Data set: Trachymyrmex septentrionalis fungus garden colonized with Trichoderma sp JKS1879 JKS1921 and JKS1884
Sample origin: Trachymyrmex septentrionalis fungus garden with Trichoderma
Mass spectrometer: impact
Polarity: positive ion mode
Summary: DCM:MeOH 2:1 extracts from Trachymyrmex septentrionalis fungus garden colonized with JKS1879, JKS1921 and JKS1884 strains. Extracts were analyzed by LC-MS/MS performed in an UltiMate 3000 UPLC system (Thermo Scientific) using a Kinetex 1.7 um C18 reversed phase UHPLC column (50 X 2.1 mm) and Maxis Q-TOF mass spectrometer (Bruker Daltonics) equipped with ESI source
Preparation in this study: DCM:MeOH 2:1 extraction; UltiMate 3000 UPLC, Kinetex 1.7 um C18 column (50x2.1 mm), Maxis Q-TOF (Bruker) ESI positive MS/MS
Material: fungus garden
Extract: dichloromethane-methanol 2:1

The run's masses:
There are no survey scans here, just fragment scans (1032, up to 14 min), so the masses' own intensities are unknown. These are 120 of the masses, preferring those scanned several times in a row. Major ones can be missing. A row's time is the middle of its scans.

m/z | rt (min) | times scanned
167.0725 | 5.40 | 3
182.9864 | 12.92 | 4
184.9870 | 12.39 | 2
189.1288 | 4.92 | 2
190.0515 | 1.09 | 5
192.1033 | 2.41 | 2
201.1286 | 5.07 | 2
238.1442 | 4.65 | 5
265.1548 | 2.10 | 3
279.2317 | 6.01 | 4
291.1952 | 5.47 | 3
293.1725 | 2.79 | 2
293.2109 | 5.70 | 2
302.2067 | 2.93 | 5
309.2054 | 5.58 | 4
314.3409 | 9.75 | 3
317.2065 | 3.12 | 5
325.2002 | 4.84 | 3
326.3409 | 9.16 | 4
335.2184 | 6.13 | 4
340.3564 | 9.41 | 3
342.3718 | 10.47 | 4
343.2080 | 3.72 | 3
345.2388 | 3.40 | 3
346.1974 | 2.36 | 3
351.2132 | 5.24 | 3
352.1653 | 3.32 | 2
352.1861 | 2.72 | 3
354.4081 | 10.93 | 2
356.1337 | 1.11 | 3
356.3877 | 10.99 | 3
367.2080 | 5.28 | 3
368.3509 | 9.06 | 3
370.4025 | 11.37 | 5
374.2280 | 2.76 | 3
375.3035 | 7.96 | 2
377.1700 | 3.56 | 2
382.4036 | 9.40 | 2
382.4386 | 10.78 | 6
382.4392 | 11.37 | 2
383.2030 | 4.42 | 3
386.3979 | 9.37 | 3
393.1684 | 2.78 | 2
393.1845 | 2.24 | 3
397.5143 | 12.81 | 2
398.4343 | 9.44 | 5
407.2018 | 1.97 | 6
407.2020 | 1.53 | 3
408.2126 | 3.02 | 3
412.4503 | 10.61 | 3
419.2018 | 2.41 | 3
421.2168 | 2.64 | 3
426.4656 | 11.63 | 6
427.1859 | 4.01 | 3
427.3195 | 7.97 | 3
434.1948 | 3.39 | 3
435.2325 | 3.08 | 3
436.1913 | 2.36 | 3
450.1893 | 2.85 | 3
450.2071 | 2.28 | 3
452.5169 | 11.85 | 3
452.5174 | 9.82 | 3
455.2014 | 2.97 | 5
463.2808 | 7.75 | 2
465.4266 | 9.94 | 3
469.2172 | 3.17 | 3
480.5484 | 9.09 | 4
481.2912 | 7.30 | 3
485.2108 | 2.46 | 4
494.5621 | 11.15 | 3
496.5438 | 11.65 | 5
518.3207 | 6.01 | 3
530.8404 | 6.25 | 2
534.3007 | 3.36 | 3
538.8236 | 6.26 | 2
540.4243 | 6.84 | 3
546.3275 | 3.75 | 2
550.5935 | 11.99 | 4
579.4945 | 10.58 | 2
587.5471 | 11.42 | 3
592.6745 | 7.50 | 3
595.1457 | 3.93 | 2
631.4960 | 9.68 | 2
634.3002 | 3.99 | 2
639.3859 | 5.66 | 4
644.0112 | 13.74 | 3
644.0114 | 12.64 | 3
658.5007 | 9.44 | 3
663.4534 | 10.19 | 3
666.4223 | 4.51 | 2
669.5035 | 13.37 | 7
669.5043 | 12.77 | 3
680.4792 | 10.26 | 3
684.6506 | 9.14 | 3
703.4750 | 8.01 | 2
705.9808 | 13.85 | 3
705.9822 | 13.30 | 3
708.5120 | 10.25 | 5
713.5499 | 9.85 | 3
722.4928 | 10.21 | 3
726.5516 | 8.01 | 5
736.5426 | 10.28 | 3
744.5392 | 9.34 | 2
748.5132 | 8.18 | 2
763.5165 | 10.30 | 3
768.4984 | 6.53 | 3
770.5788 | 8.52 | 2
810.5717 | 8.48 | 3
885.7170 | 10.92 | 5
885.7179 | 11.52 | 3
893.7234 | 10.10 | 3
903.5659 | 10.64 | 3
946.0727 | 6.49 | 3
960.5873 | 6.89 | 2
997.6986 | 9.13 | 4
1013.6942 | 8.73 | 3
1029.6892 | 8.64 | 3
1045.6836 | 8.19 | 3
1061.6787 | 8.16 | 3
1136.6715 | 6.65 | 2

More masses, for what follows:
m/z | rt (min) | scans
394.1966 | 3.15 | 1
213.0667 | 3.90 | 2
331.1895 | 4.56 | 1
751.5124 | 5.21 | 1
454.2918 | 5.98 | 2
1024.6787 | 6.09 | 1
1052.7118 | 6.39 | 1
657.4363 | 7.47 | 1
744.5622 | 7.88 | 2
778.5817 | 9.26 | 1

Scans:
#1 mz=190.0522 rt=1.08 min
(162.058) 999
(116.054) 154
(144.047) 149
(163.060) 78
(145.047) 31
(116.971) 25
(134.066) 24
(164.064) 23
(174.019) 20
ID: Likely formula C7H11NO3S ([M+H]+, ion C7H12NO3S+). This scan alone may not settle the call.
Annotated peaks:
  162.058 C6H12NO2S+ loss of CO
  116.054 C5H10NS+ loss of C2H2O3
Candidates for C7H11NO3S [M+H]+, with the chance of each:
  CC(NC1CCSC1=O)C(=O)O, p=10%
  CC1(C)SCC(C(=O)O)N1C=O, p=9%
  3-[formyl(methyl)amino]thiolane-3-carboxylic acid, CN(C=O)C1(C(=O)O)CCSC1, p=4%
  3-formyl-5,5-dimethyl-1,3-thiazolidine-4-carboxylic acid, CC1(C)SCN(C=O)C1C(=O)O, p=3%
  6,6-dimethyl-5-oxothiomorpholine-3-carboxylic acid, CC1(C)SCC(C(=O)O)NC1=O, p=3%
  other, p=71%

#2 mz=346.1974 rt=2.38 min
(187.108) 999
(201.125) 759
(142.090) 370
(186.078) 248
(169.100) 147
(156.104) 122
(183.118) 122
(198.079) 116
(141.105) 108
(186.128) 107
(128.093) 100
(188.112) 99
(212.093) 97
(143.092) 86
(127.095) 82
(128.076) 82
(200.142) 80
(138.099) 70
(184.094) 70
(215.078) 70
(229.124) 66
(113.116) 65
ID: Likely formula C15H27N3O6 ([M+H]+, ion C15H28N3O6+). This scan alone may not settle the call.
Annotated peaks:
  212.093 C10H14NO4+ loss of C5H14N2O2
  201.125 C9H17N2O3+ loss of C6H11NO3
  198.079 C12H10N2O+•
  187.108 C8H15N2O3+ loss of C7H13NO3
  186.128 C13H16N+
  186.078 C8H12NO4+ loss of C7H16N2O2
  184.094 C4H14N3O5+ loss of C11H14O
  183.118 C14H15+
Candidates for C15H27N3O6 [M+H]+, with the chance of each:
  Leu-Asp-Val, CC(C)CC(N)C(=O)NC(CC(=O)O)C(=O)NC(C(=O)O)C(C)C, p=23%
  Asp-Ile-Val, CCC(C)C(NC(=O)C(N)CC(=O)O)C(=O)NC(C(=O)O)C(C)C, p=5%
  Asp-Leu-Val, CC(C)CC(NC(=O)C(N)CC(=O)O)C(=O)NC(C(=O)O)C(C)C, p=5%
  Asp-Val-Leu, CC(C)CC(NC(=O)C(NC(=O)C(N)CC(=O)O)C(C)C)C(=O)O, p=3%
  Asp-Val-Ile, CCC(C)C(NC(=O)C(NC(=O)C(N)CC(=O)O)C(C)C)C(=O)O, p=3%
  other, p=61%

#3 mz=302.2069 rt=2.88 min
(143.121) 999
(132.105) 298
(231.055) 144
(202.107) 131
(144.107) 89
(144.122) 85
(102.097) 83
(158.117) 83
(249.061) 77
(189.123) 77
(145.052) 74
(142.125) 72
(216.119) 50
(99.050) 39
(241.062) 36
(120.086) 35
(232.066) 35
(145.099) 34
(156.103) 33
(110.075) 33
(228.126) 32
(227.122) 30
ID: Likely formula C14H27N3O4 ([M+H]+, ion C14H28N3O4+). Much of the strong signal is not assigned to this ion.

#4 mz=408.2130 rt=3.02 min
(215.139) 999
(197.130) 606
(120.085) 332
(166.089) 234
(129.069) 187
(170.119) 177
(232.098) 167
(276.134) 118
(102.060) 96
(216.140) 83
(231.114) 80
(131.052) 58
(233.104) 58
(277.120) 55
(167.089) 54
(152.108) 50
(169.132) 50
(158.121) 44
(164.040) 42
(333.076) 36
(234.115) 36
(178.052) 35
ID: Tentatively Glu-Ile-Phe, CCC(C)C(NC(=O)C(N)CCC(=O)O)C(=O)NC(Cc1ccccc1)C(=O)O or a related isomer (C20H29N3O6, [M+H]+). Class: Polypeptides.
Annotated peaks:
  277.120 C14H17N2O4+ loss of C6H13NO2
  276.134 C14H18N3O3+ loss of C6H12O3
  232.098 C13H14NO3+ loss of C7H16N2O3
  231.114 C13H15N2O2+ loss of C7H15NO4
  215.139 C10H19N2O3+ loss of C10H11NO3
  197.130 C10H17N2O2+
  170.119 C9H16NO2+
  152.108 C9H14NO+
Candidates for C20H29N3O6 [M+H]+, with the chance of each:
  Glu-Ile-Phe, CCC(C)C(NC(=O)C(N)CCC(=O)O)C(=O)NC(Cc1ccccc1)C(=O)O, p=23%
  Glu-Leu-Phe, CC(C)CC(NC(=O)C(N)CCC(=O)O)C(=O)NC(Cc1ccccc1)C(=O)O, p=5%
  other, p=72%

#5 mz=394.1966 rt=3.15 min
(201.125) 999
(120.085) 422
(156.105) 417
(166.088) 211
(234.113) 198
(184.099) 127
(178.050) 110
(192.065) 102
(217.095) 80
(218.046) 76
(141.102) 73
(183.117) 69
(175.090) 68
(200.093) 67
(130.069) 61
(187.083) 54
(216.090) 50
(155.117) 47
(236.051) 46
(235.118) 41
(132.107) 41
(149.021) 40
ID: Tentatively Asp-Leu-Phe, CC(C)CC(NC(=O)C(N)CC(=O)O)C(=O)NC(Cc1ccccc1)C(=O)O or a related isomer (C19H27N3O6, [M+H]+).
Annotated peaks:
  234.113 C13H16NO3+ loss of C6H12N2O3
  218.046 C11H8NO4+ loss of C8H20N2O2
  201.125 C9H17N2O3+ loss of C10H11NO3
  200.093 C9H14NO4+ loss of C10H14N2O2
  184.099 C9H14NO3+
  183.117 C14H15+
  178.050 C9H8NO3+
  166.088 C9H12NO2+
  149.021 C3H5N2O5+
  141.102 C7H13N2O+
Candidates for C19H27N3O6 [M+H]+, with the chance of each:
  Asp-Leu-Phe, CC(C)CC(NC(=O)C(N)CC(=O)O)C(=O)NC(Cc1ccccc1)C(=O)O, p=6%
  Asp-Ile-Phe, CCC(C)C(NC(=O)C(N)CC(=O)O)C(=O)NC(Cc1ccccc1)C(=O)O, p=5%
  other, p=89%

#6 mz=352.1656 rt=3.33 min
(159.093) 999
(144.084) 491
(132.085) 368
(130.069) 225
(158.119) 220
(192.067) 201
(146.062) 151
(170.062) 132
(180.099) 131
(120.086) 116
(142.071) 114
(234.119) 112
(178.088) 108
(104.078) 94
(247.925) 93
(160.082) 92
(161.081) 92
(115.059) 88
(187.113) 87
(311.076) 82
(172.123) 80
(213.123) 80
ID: [M+H]+ of C20H21N3O3; probably Trp-Phe, NC(Cc1c[nH]c2ccccc12)C(=O)NC(Cc1ccccc1)C(=O)O or a near isomer. Much of the strong signal is not assigned to this ion.

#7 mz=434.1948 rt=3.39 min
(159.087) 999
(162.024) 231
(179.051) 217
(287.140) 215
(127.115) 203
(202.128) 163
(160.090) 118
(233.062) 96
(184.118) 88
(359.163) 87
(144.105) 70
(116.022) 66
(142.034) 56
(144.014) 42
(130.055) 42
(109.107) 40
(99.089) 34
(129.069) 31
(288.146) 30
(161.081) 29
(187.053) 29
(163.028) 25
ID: Likely formula C18H31N3O7S ([M+H]+, ion C18H32N3O7S+). Much of the strong signal is not assigned to this ion.

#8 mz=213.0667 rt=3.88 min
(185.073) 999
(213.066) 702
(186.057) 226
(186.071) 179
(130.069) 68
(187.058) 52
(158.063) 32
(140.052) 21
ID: Putatively 2-Amino-3H-phenoxazin-3-one (C12H8N2O2, [M+H]+): Nc1cc2nc3ccccc3oc-2cc1=O.
Annotated peaks:
  213.066 C12H9N2O2+ precursor
  186.057 C11H8NO2+ loss of HCN
  185.073 C11H9N2O+ loss of CO

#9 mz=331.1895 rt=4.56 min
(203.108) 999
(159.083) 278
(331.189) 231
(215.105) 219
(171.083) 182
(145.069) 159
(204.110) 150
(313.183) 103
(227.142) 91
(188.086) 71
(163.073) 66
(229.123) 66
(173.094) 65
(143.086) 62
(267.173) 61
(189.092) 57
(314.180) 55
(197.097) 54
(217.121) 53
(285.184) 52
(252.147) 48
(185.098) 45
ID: Tentatively 15-Hydroxy-7-oxodehydroabietic acid, CC(C)(O)c1ccc2c(c1)C(=O)CC1C(C)(C(=O)O)CCCC21C or a related isomer (C20H26O4, [M+H]+). Class: Prenol lipids.
Annotated peaks:
  331.189 C20H27O4+ precursor
  313.183 C20H25O3+ loss of H2O
  229.123 C15H17O2+ loss of C5H10O2
  203.108 C13H15O2+ loss of C7H12O2
  197.097 C14H13O+ loss of C6H14O3
  189.092 C12H13O2+ loss of C8H14O2
  185.098 C13H13O+ loss of C7H14O3
  171.083 C12H11O+ loss of C8H16O3
  159.083 C11H11O+ loss of C9H16O3
  143.086 C11H11+ loss of C9H16O4
Candidates for C20H26O4 [M+H]+, with the chance of each:
  15-Hydroxy-7-oxodehydroabietic acid, CC(C)(O)c1ccc2c(c1)C(=O)CC1C(C)(C(=O)O)CCCC21C, p=31%
  other, p=69%

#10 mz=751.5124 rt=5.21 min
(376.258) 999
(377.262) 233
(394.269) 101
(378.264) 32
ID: Tentatively CC(C)(C)C(=O)Nc1cc(NC(=O)C(C)(C)C)cc(NC(=O)C(C)(C)C)c1 (C21H33N3O3, [2M+H]+). Another ion of the same compound would help confirm this.
Annotated peaks:
  376.258 C16H34N5O5+

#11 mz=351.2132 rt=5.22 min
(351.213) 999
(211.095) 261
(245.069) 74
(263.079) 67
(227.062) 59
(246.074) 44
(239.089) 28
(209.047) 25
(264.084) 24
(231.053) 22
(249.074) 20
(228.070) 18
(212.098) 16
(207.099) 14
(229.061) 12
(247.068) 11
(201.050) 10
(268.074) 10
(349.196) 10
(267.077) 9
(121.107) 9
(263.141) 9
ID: Tentatively the lipid FA 18:2;O3 (C18H32O5, [M+Na]+).
Annotated peaks:
  351.213 C18H32NaO5+ precursor
  239.089 C10H16NaO5+ loss of C8H16
  211.095 C9H16NaO4+ loss of C9H16O
  207.099 C10H16NaO3+ loss of C8H16O2

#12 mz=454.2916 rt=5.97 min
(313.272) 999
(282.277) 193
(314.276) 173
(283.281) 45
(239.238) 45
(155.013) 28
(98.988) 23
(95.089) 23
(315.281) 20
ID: lysophosphatidylethanolamine; LPE 16:0; C21H44NO7P; [M+H]+.
Annotated peaks:
  239.238 C16H31O+

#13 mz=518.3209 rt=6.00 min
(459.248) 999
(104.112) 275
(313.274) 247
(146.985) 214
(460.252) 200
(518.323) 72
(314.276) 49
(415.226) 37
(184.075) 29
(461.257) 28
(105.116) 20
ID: Tentative: LPC 16:0 (C24H50NO7P, [M+Na]+). Compound class: lysophosphatidylcholine.
Annotated peaks:
  518.323 C24H50NNaO7P+ precursor
  459.248 C21H41NaO7P+ loss of C3H9N
  415.226 C19H37NaO6P+ loss of C5H13NO
  313.274 C19H37O3+
  146.985 C4H4O4P+

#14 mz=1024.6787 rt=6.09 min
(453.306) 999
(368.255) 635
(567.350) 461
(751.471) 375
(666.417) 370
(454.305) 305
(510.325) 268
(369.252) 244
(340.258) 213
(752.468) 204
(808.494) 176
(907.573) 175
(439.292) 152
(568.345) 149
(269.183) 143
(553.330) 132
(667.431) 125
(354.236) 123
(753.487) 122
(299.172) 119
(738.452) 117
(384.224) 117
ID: [M+H]+ of C49H89N11O12; probably Hypocrin NPDG D, CCCCCCCC(=O)NC(C)(C)C(=O)NCC(=O)NC(C(=O)NC(C)(C)C(=O)NCC(=O)NCC(=O)NC(C(=O)NC(C)(C)C(=O)NCC(=O)NC(C(=O)NC(CO)CC(C)C)C(C)C)C(C)C)C(C)C or a near isomer.

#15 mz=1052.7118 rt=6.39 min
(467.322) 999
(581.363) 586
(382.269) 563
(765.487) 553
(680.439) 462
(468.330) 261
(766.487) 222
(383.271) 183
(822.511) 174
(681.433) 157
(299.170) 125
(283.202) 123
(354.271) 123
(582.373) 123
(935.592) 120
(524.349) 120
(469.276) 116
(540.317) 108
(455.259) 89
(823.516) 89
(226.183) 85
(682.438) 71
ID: Tentatively CCCCCCCC(=O)NC(C)(CC)C(=O)NCC(=O)NC(C(=O)NC(C)(C)C(=O)NCC(=O)NCC(=O)NC(C(=O)NC(C)(C)C(=O)NCC(=O)NC(C(=O)NC(CO)CC(C)C)C(C)CC)C(C)C)C(C)C or a related isomer (C51H93N11O12, [M+H]+). Class: Polypeptides.
Annotated peaks:
  354.271 C14H36N5O5+
  226.183 C13H24NO2+
Candidates for C51H93N11O12 [M+H]+, with the chance of each:
  CCCCCCCC(=O)NC(C)(CC)C(=O)NCC(=O)NC(C(=O)NC(C)(C)C(=O)NCC(=O)NCC(=O)NC(C(=O)NC(C)(C)C(=O)NCC(=O)NC(C(=O)NC(CO)CC(C)C)C(C)CC)C(C)C)C(C)C, p=31%
  Hypocrin NPDG G, CCCCCCCC(=O)NC(C)(C)C(=O)NCC(=O)NC(CC(C)C)C(=O)NC(C)(C)C(=O)NCC(=O)NCC(=O)NC(C(=O)NC(C)(C)C(=O)NCC(=O)NC(C(=O)NC(CO)CC(C)C)C(C)CC)C(C)C, p=4%
  other, p=65%

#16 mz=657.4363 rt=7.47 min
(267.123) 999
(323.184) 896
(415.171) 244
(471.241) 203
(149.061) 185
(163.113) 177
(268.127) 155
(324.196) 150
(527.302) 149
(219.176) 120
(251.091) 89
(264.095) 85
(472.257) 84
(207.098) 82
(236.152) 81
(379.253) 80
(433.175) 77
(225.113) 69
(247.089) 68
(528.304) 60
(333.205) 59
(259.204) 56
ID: Tentatively CC(C)(C)c1cc(CCC(=O)OCC(CO)(CO)COC(=O)CCc2cc(C(C)(C)C)c(O)c(C(C)(C)C)c2)cc(C(C)(C)C)c1O (C39H60O8, [M+H]+). Class: Benzene and substituted derivatives.
Annotated peaks:
  527.302 C31H43O7+ loss of C8H18O
  471.241 C27H35O7+ loss of C12H26O
  379.253 C22H35O5+
  324.196 C18H28O5+•
  267.123 C14H19O5+
  251.091 C13H15O5+
  225.113 C12H17O4+
  219.176 C15H23O+
  163.113 C11H15O+
  149.061 C9H9O2+
Candidates for C39H60O8 [M+H]+, with the chance of each:
  CC(C)(C)c1cc(CCC(=O)OCC(CO)(CO)COC(=O)CCc2cc(C(C)(C)C)c(O)c(C(C)(C)C)c2)cc(C(C)(C)C)c1O, p=60%
  CC(C)(C)c1cc(CCC(=O)OCC(C)(COC(=O)CCc2cc(C(C)(C)C)c(O)c(C(C)(C)C)c2)C(O)O)cc(C(C)(C)C)c1O, p=7%
  other, p=33%

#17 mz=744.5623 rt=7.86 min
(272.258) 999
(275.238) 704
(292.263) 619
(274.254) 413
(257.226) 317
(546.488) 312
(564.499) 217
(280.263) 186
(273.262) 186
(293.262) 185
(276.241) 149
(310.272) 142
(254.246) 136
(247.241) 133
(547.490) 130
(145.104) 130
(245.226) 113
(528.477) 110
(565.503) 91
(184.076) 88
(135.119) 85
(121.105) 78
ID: Lipid HexCer 35:2;O4 (C41H77NO10, [M+H]+); chains and positions are not fixed.
Annotated peaks:
  564.499 C35H66NO4+ loss of C6H12O6
  292.263 C19H34NO+
  280.263 C18H34NO+
  275.238 C19H31O+
  274.254 C19H32N+
  272.258 C16H34NO2+
  257.226 C19H29+
  245.226 C18H29+
  184.076 C12H10NO+

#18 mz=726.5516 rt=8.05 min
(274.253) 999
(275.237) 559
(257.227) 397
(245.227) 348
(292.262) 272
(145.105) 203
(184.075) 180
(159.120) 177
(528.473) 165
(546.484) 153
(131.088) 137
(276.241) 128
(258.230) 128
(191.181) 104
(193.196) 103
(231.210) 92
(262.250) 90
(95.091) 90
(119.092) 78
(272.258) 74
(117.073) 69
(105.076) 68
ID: Likely formula C41H75NO9 ([M+H]+, ion C41H76NO9+).
Annotated peaks:
  528.473 C39H60+•
  275.237 C19H31O+
  274.253 C19H32N+
  257.227 C19H29+
  245.227 C18H29+
  231.210 C17H27+
  193.196 C14H25+
  191.181 C14H23+

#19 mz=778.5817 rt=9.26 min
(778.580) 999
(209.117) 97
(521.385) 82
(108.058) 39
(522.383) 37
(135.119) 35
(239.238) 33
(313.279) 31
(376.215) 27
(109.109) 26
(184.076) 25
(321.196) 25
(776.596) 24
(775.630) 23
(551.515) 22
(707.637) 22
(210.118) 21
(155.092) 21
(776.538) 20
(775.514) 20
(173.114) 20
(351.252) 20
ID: Probably HexCer 37:2;O3, C43H81NO9, as [M+Na]+. Another ion of the same compound would help confirm this.
Annotated peaks:
  778.580 C43H81NNaO9+ precursor
  376.215 C21H30NO5+
  351.252 C19H36NaO4+
  321.196 C18H27NO4+•
  313.279 C22H35N+•
  239.238 C16H31O+
  108.058 C7H8O+•

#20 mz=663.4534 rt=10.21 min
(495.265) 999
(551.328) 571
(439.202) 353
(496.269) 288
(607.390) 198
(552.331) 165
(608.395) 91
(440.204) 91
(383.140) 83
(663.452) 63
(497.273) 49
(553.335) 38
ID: Tris(2,4-di-tert-butylphenyl)phosphate, C42H63O4P, [M+H]+, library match (level 2). SMILES CC(C)(C)c1ccc(OP(=O)(Oc2ccc(C(C)(C)C)cc2C(C)(C)C)Oc2ccc(C(C)(C)C)cc2C(C)(C)C)c(C(C)(C)C)c1 Regioisomers cannot be ruled out by MS2. Belongs to Organic acids and derivatives > Organic phosphoric acids and derivatives.
Annotated peaks:
  663.452 C42H64O4P+ precursor
  607.390 C38H56O4P+ loss of C4H8
  551.328 C34H48O4P+ loss of C8H16
  495.265 C30H40O4P+ loss of C12H24
  383.140 C22H24O4P+

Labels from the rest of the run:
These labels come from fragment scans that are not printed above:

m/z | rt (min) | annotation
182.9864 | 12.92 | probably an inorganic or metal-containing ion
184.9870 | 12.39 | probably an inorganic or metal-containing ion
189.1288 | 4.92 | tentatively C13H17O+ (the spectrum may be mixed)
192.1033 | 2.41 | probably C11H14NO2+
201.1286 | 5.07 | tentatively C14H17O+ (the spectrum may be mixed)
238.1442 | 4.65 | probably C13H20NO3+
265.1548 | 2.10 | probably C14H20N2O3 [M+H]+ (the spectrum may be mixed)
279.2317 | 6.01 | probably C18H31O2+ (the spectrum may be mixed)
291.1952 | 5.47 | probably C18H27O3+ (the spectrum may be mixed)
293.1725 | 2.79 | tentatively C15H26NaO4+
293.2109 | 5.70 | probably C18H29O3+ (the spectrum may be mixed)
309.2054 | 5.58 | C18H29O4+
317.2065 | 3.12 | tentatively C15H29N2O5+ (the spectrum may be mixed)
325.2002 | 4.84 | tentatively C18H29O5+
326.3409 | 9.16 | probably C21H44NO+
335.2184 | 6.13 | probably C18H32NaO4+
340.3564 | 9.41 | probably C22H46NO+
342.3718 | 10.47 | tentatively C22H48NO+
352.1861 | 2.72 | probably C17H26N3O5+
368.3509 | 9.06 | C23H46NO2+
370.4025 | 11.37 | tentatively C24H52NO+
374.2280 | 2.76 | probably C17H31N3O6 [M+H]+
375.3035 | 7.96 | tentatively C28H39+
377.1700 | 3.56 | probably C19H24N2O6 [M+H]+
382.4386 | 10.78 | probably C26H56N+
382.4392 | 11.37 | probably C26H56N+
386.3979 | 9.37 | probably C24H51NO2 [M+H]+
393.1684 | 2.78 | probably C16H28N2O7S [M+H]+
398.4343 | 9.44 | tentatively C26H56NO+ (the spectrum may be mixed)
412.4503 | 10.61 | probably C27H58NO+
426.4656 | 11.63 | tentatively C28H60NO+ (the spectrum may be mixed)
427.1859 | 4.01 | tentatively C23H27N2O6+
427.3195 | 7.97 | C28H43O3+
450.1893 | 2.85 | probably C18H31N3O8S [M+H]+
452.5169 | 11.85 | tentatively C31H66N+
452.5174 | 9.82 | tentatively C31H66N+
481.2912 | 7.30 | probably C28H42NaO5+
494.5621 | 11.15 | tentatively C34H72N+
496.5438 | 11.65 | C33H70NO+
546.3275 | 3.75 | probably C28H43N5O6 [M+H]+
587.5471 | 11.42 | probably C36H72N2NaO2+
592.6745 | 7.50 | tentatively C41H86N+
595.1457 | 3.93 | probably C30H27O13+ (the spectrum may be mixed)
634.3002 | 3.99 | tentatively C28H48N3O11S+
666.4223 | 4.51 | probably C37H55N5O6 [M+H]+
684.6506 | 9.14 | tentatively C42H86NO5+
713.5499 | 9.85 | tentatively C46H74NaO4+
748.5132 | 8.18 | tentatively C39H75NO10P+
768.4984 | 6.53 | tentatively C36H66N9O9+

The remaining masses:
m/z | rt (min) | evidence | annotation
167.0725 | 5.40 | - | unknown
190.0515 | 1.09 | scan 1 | probably C7H11NO3S [M+H]+
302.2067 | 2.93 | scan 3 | probably C14H27N3O4 [M+H]+ (the spectrum may be mixed)
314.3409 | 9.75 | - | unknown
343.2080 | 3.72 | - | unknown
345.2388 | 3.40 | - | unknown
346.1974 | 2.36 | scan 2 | probably C15H27N3O6 [M+H]+
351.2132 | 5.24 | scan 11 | tentatively FA 18:2;O3, C18H32O5 [M+Na]+
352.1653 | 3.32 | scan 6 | likely Trp-Phe or an isomer, C20H21N3O3 [M+H]+ (the spectrum may be mixed)
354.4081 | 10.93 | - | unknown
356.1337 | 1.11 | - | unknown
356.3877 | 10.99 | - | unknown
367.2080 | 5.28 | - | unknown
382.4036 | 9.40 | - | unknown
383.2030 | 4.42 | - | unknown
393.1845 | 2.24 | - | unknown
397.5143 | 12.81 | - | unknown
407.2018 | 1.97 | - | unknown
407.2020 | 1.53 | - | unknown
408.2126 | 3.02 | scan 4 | tentatively Glu-Ile-Phe or an isomer, C20H29N3O6 [M+H]+
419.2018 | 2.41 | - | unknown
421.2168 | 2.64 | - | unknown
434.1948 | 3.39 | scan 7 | probably C18H31N3O7S [M+H]+ (the spectrum may be mixed)
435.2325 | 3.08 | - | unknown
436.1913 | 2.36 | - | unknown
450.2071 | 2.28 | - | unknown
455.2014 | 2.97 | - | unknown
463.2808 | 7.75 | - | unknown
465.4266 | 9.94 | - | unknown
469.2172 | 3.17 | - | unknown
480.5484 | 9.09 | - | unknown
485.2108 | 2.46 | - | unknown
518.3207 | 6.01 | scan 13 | tentatively LPC 16:0 or an isomer, C24H50NO7P [M+Na]+
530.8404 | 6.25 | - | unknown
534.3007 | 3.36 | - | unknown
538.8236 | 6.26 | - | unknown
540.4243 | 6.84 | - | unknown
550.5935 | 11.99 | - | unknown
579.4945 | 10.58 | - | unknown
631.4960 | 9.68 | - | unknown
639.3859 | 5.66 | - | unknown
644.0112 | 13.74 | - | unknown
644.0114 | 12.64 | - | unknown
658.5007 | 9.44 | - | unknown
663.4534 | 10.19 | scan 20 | putatively Tris(2,4-di-tert-butylphenyl)phosphate, C42H63O4P [M+H]+, usually a lab contaminant
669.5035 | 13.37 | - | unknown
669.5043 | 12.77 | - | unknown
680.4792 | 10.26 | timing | probably [M+NH4]+ of the molecule that gives 663.4534 (putatively Tris(2,4-di-tert-butylphenyl)phosphate), usually a lab contaminant
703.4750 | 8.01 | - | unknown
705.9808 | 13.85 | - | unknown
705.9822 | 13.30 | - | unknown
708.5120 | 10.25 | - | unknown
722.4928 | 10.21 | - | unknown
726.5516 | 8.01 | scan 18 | probably C41H75NO9 [M+H]+
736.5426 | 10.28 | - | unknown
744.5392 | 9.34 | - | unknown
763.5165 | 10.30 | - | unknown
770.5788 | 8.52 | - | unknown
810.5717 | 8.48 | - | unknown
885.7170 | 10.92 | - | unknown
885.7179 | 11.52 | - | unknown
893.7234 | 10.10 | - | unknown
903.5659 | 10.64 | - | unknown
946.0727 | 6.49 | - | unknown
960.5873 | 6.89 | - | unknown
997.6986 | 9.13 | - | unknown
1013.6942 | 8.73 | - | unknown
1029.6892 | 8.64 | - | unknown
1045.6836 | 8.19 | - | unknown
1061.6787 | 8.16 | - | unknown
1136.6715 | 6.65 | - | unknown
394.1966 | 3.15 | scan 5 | tentatively Asp-Leu-Phe or an isomer, C19H27N3O6 [M+H]+
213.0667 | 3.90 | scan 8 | putatively 2-Amino-3H-phenoxazin-3-one, C12H8N2O2 [M+H]+
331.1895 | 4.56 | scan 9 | tentatively 15-Hydroxy-7-oxodehydroabietic acid or an isomer, C20H26O4 [M+H]+
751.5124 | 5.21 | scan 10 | tentatively CC(C)(C)C(=O)Nc1cc(NC(=O)C(C)(C)C)cc(NC(=O)C(C)(C)C)c1, C21H33N3O3 [2M+H]+, usually a lab contaminant
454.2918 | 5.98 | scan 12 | LPE 16:0, C21H44NO7P [M+H]+
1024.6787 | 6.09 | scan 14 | likely Hypocrin NPDG D or an isomer, C49H89N11O12 [M+H]+
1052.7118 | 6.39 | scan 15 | tentatively CCCCCCCC(=O)NC(C)(CC)C(=O)NCC(=O)NC(C(=O)NC(C)(C)C(=O)NCC(=O)NCC(=O)NC(C(=O)NC(C)(C)C(=O)NCC(=O)NC(C(=O)NC(CO)CC(C)C)C(C)CC)C(C)C)C(C)C or an isomer, C51H93N11O12 [M+H]+
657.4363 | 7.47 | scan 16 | tentatively CC(C)(C)c1cc(CCC(=O)OCC(CO)(CO)COC(=O)CCc2cc(C(C)(C)C)c(O)c(C(C)(C)C)c2)cc(C(C)(C)C)c1O, C39H60O8 [M+H]+, usually a lab contaminant
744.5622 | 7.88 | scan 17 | HexCer 35:2;O4, C41H77NO10 [M+H]+
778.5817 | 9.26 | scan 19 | likely HexCer 37:2;O3, C43H81NO9 [M+Na]+

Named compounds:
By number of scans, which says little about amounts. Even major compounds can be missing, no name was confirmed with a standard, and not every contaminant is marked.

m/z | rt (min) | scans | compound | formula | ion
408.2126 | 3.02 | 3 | tentatively Glu-Ile-Phe or an isomer | C20H29N3O6 | [M+H]+
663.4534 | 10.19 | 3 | putatively Tris(2,4-di-tert-butylphenyl)phosphate, usually a lab contaminant | C42H63O4P | [M+H]+
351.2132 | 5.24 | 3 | tentatively FA 18:2;O3 | C18H32O5 | [M+Na]+
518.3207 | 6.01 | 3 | tentatively LPC 16:0 or an isomer | C24H50NO7P | [M+Na]+
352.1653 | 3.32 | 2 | likely Trp-Phe or an isomer (the spectrum may be mixed) | C20H21N3O3 | [M+H]+
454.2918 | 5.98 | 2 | LPE 16:0 | C21H44NO7P | [M+H]+
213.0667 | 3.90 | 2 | putatively 2-Amino-3H-phenoxazin-3-one | C12H8N2O2 | [M+H]+
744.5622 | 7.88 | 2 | HexCer 35:2;O4 | C41H77NO10 | [M+H]+
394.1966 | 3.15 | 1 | tentatively Asp-Leu-Phe or an isomer | C19H27N3O6 | [M+H]+
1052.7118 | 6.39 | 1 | tentatively CCCCCCCC(=O)NC(C)(CC)C(=O)NCC(=O)NC(C(=O)NC(C)(C)C(=O)NCC(=O)NCC(=O)NC(C(=O)NC(C)(C)C(=O)NCC(=O)NC(C(=O)NC(CO)CC(C)C)C(C)CC)C(C)C)C(C)C or an isomer | C51H93N11O12 | [M+H]+
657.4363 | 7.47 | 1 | tentatively CC(C)(C)c1cc(CCC(=O)OCC(CO)(CO)COC(=O)CCc2cc(C(C)(C)C)c(O)c(C(C)(C)C)c2)cc(C(C)(C)C)c1O, usually a lab contaminant | C39H60O8 | [M+H]+
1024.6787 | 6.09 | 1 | likely Hypocrin NPDG D or an isomer | C49H89N11O12 | [M+H]+
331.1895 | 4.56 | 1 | tentatively 15-Hydroxy-7-oxodehydroabietic acid or an isomer | C20H26O4 | [M+H]+
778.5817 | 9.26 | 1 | likely HexCer 37:2;O3 | C43H81NO9 | [M+Na]+
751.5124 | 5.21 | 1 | tentatively CC(C)(C)C(=O)Nc1cc(NC(=O)C(C)(C)C)cc(NC(=O)C(C)(C)C)c1, usually a lab contaminant | C21H33N3O3 | [2M+H]+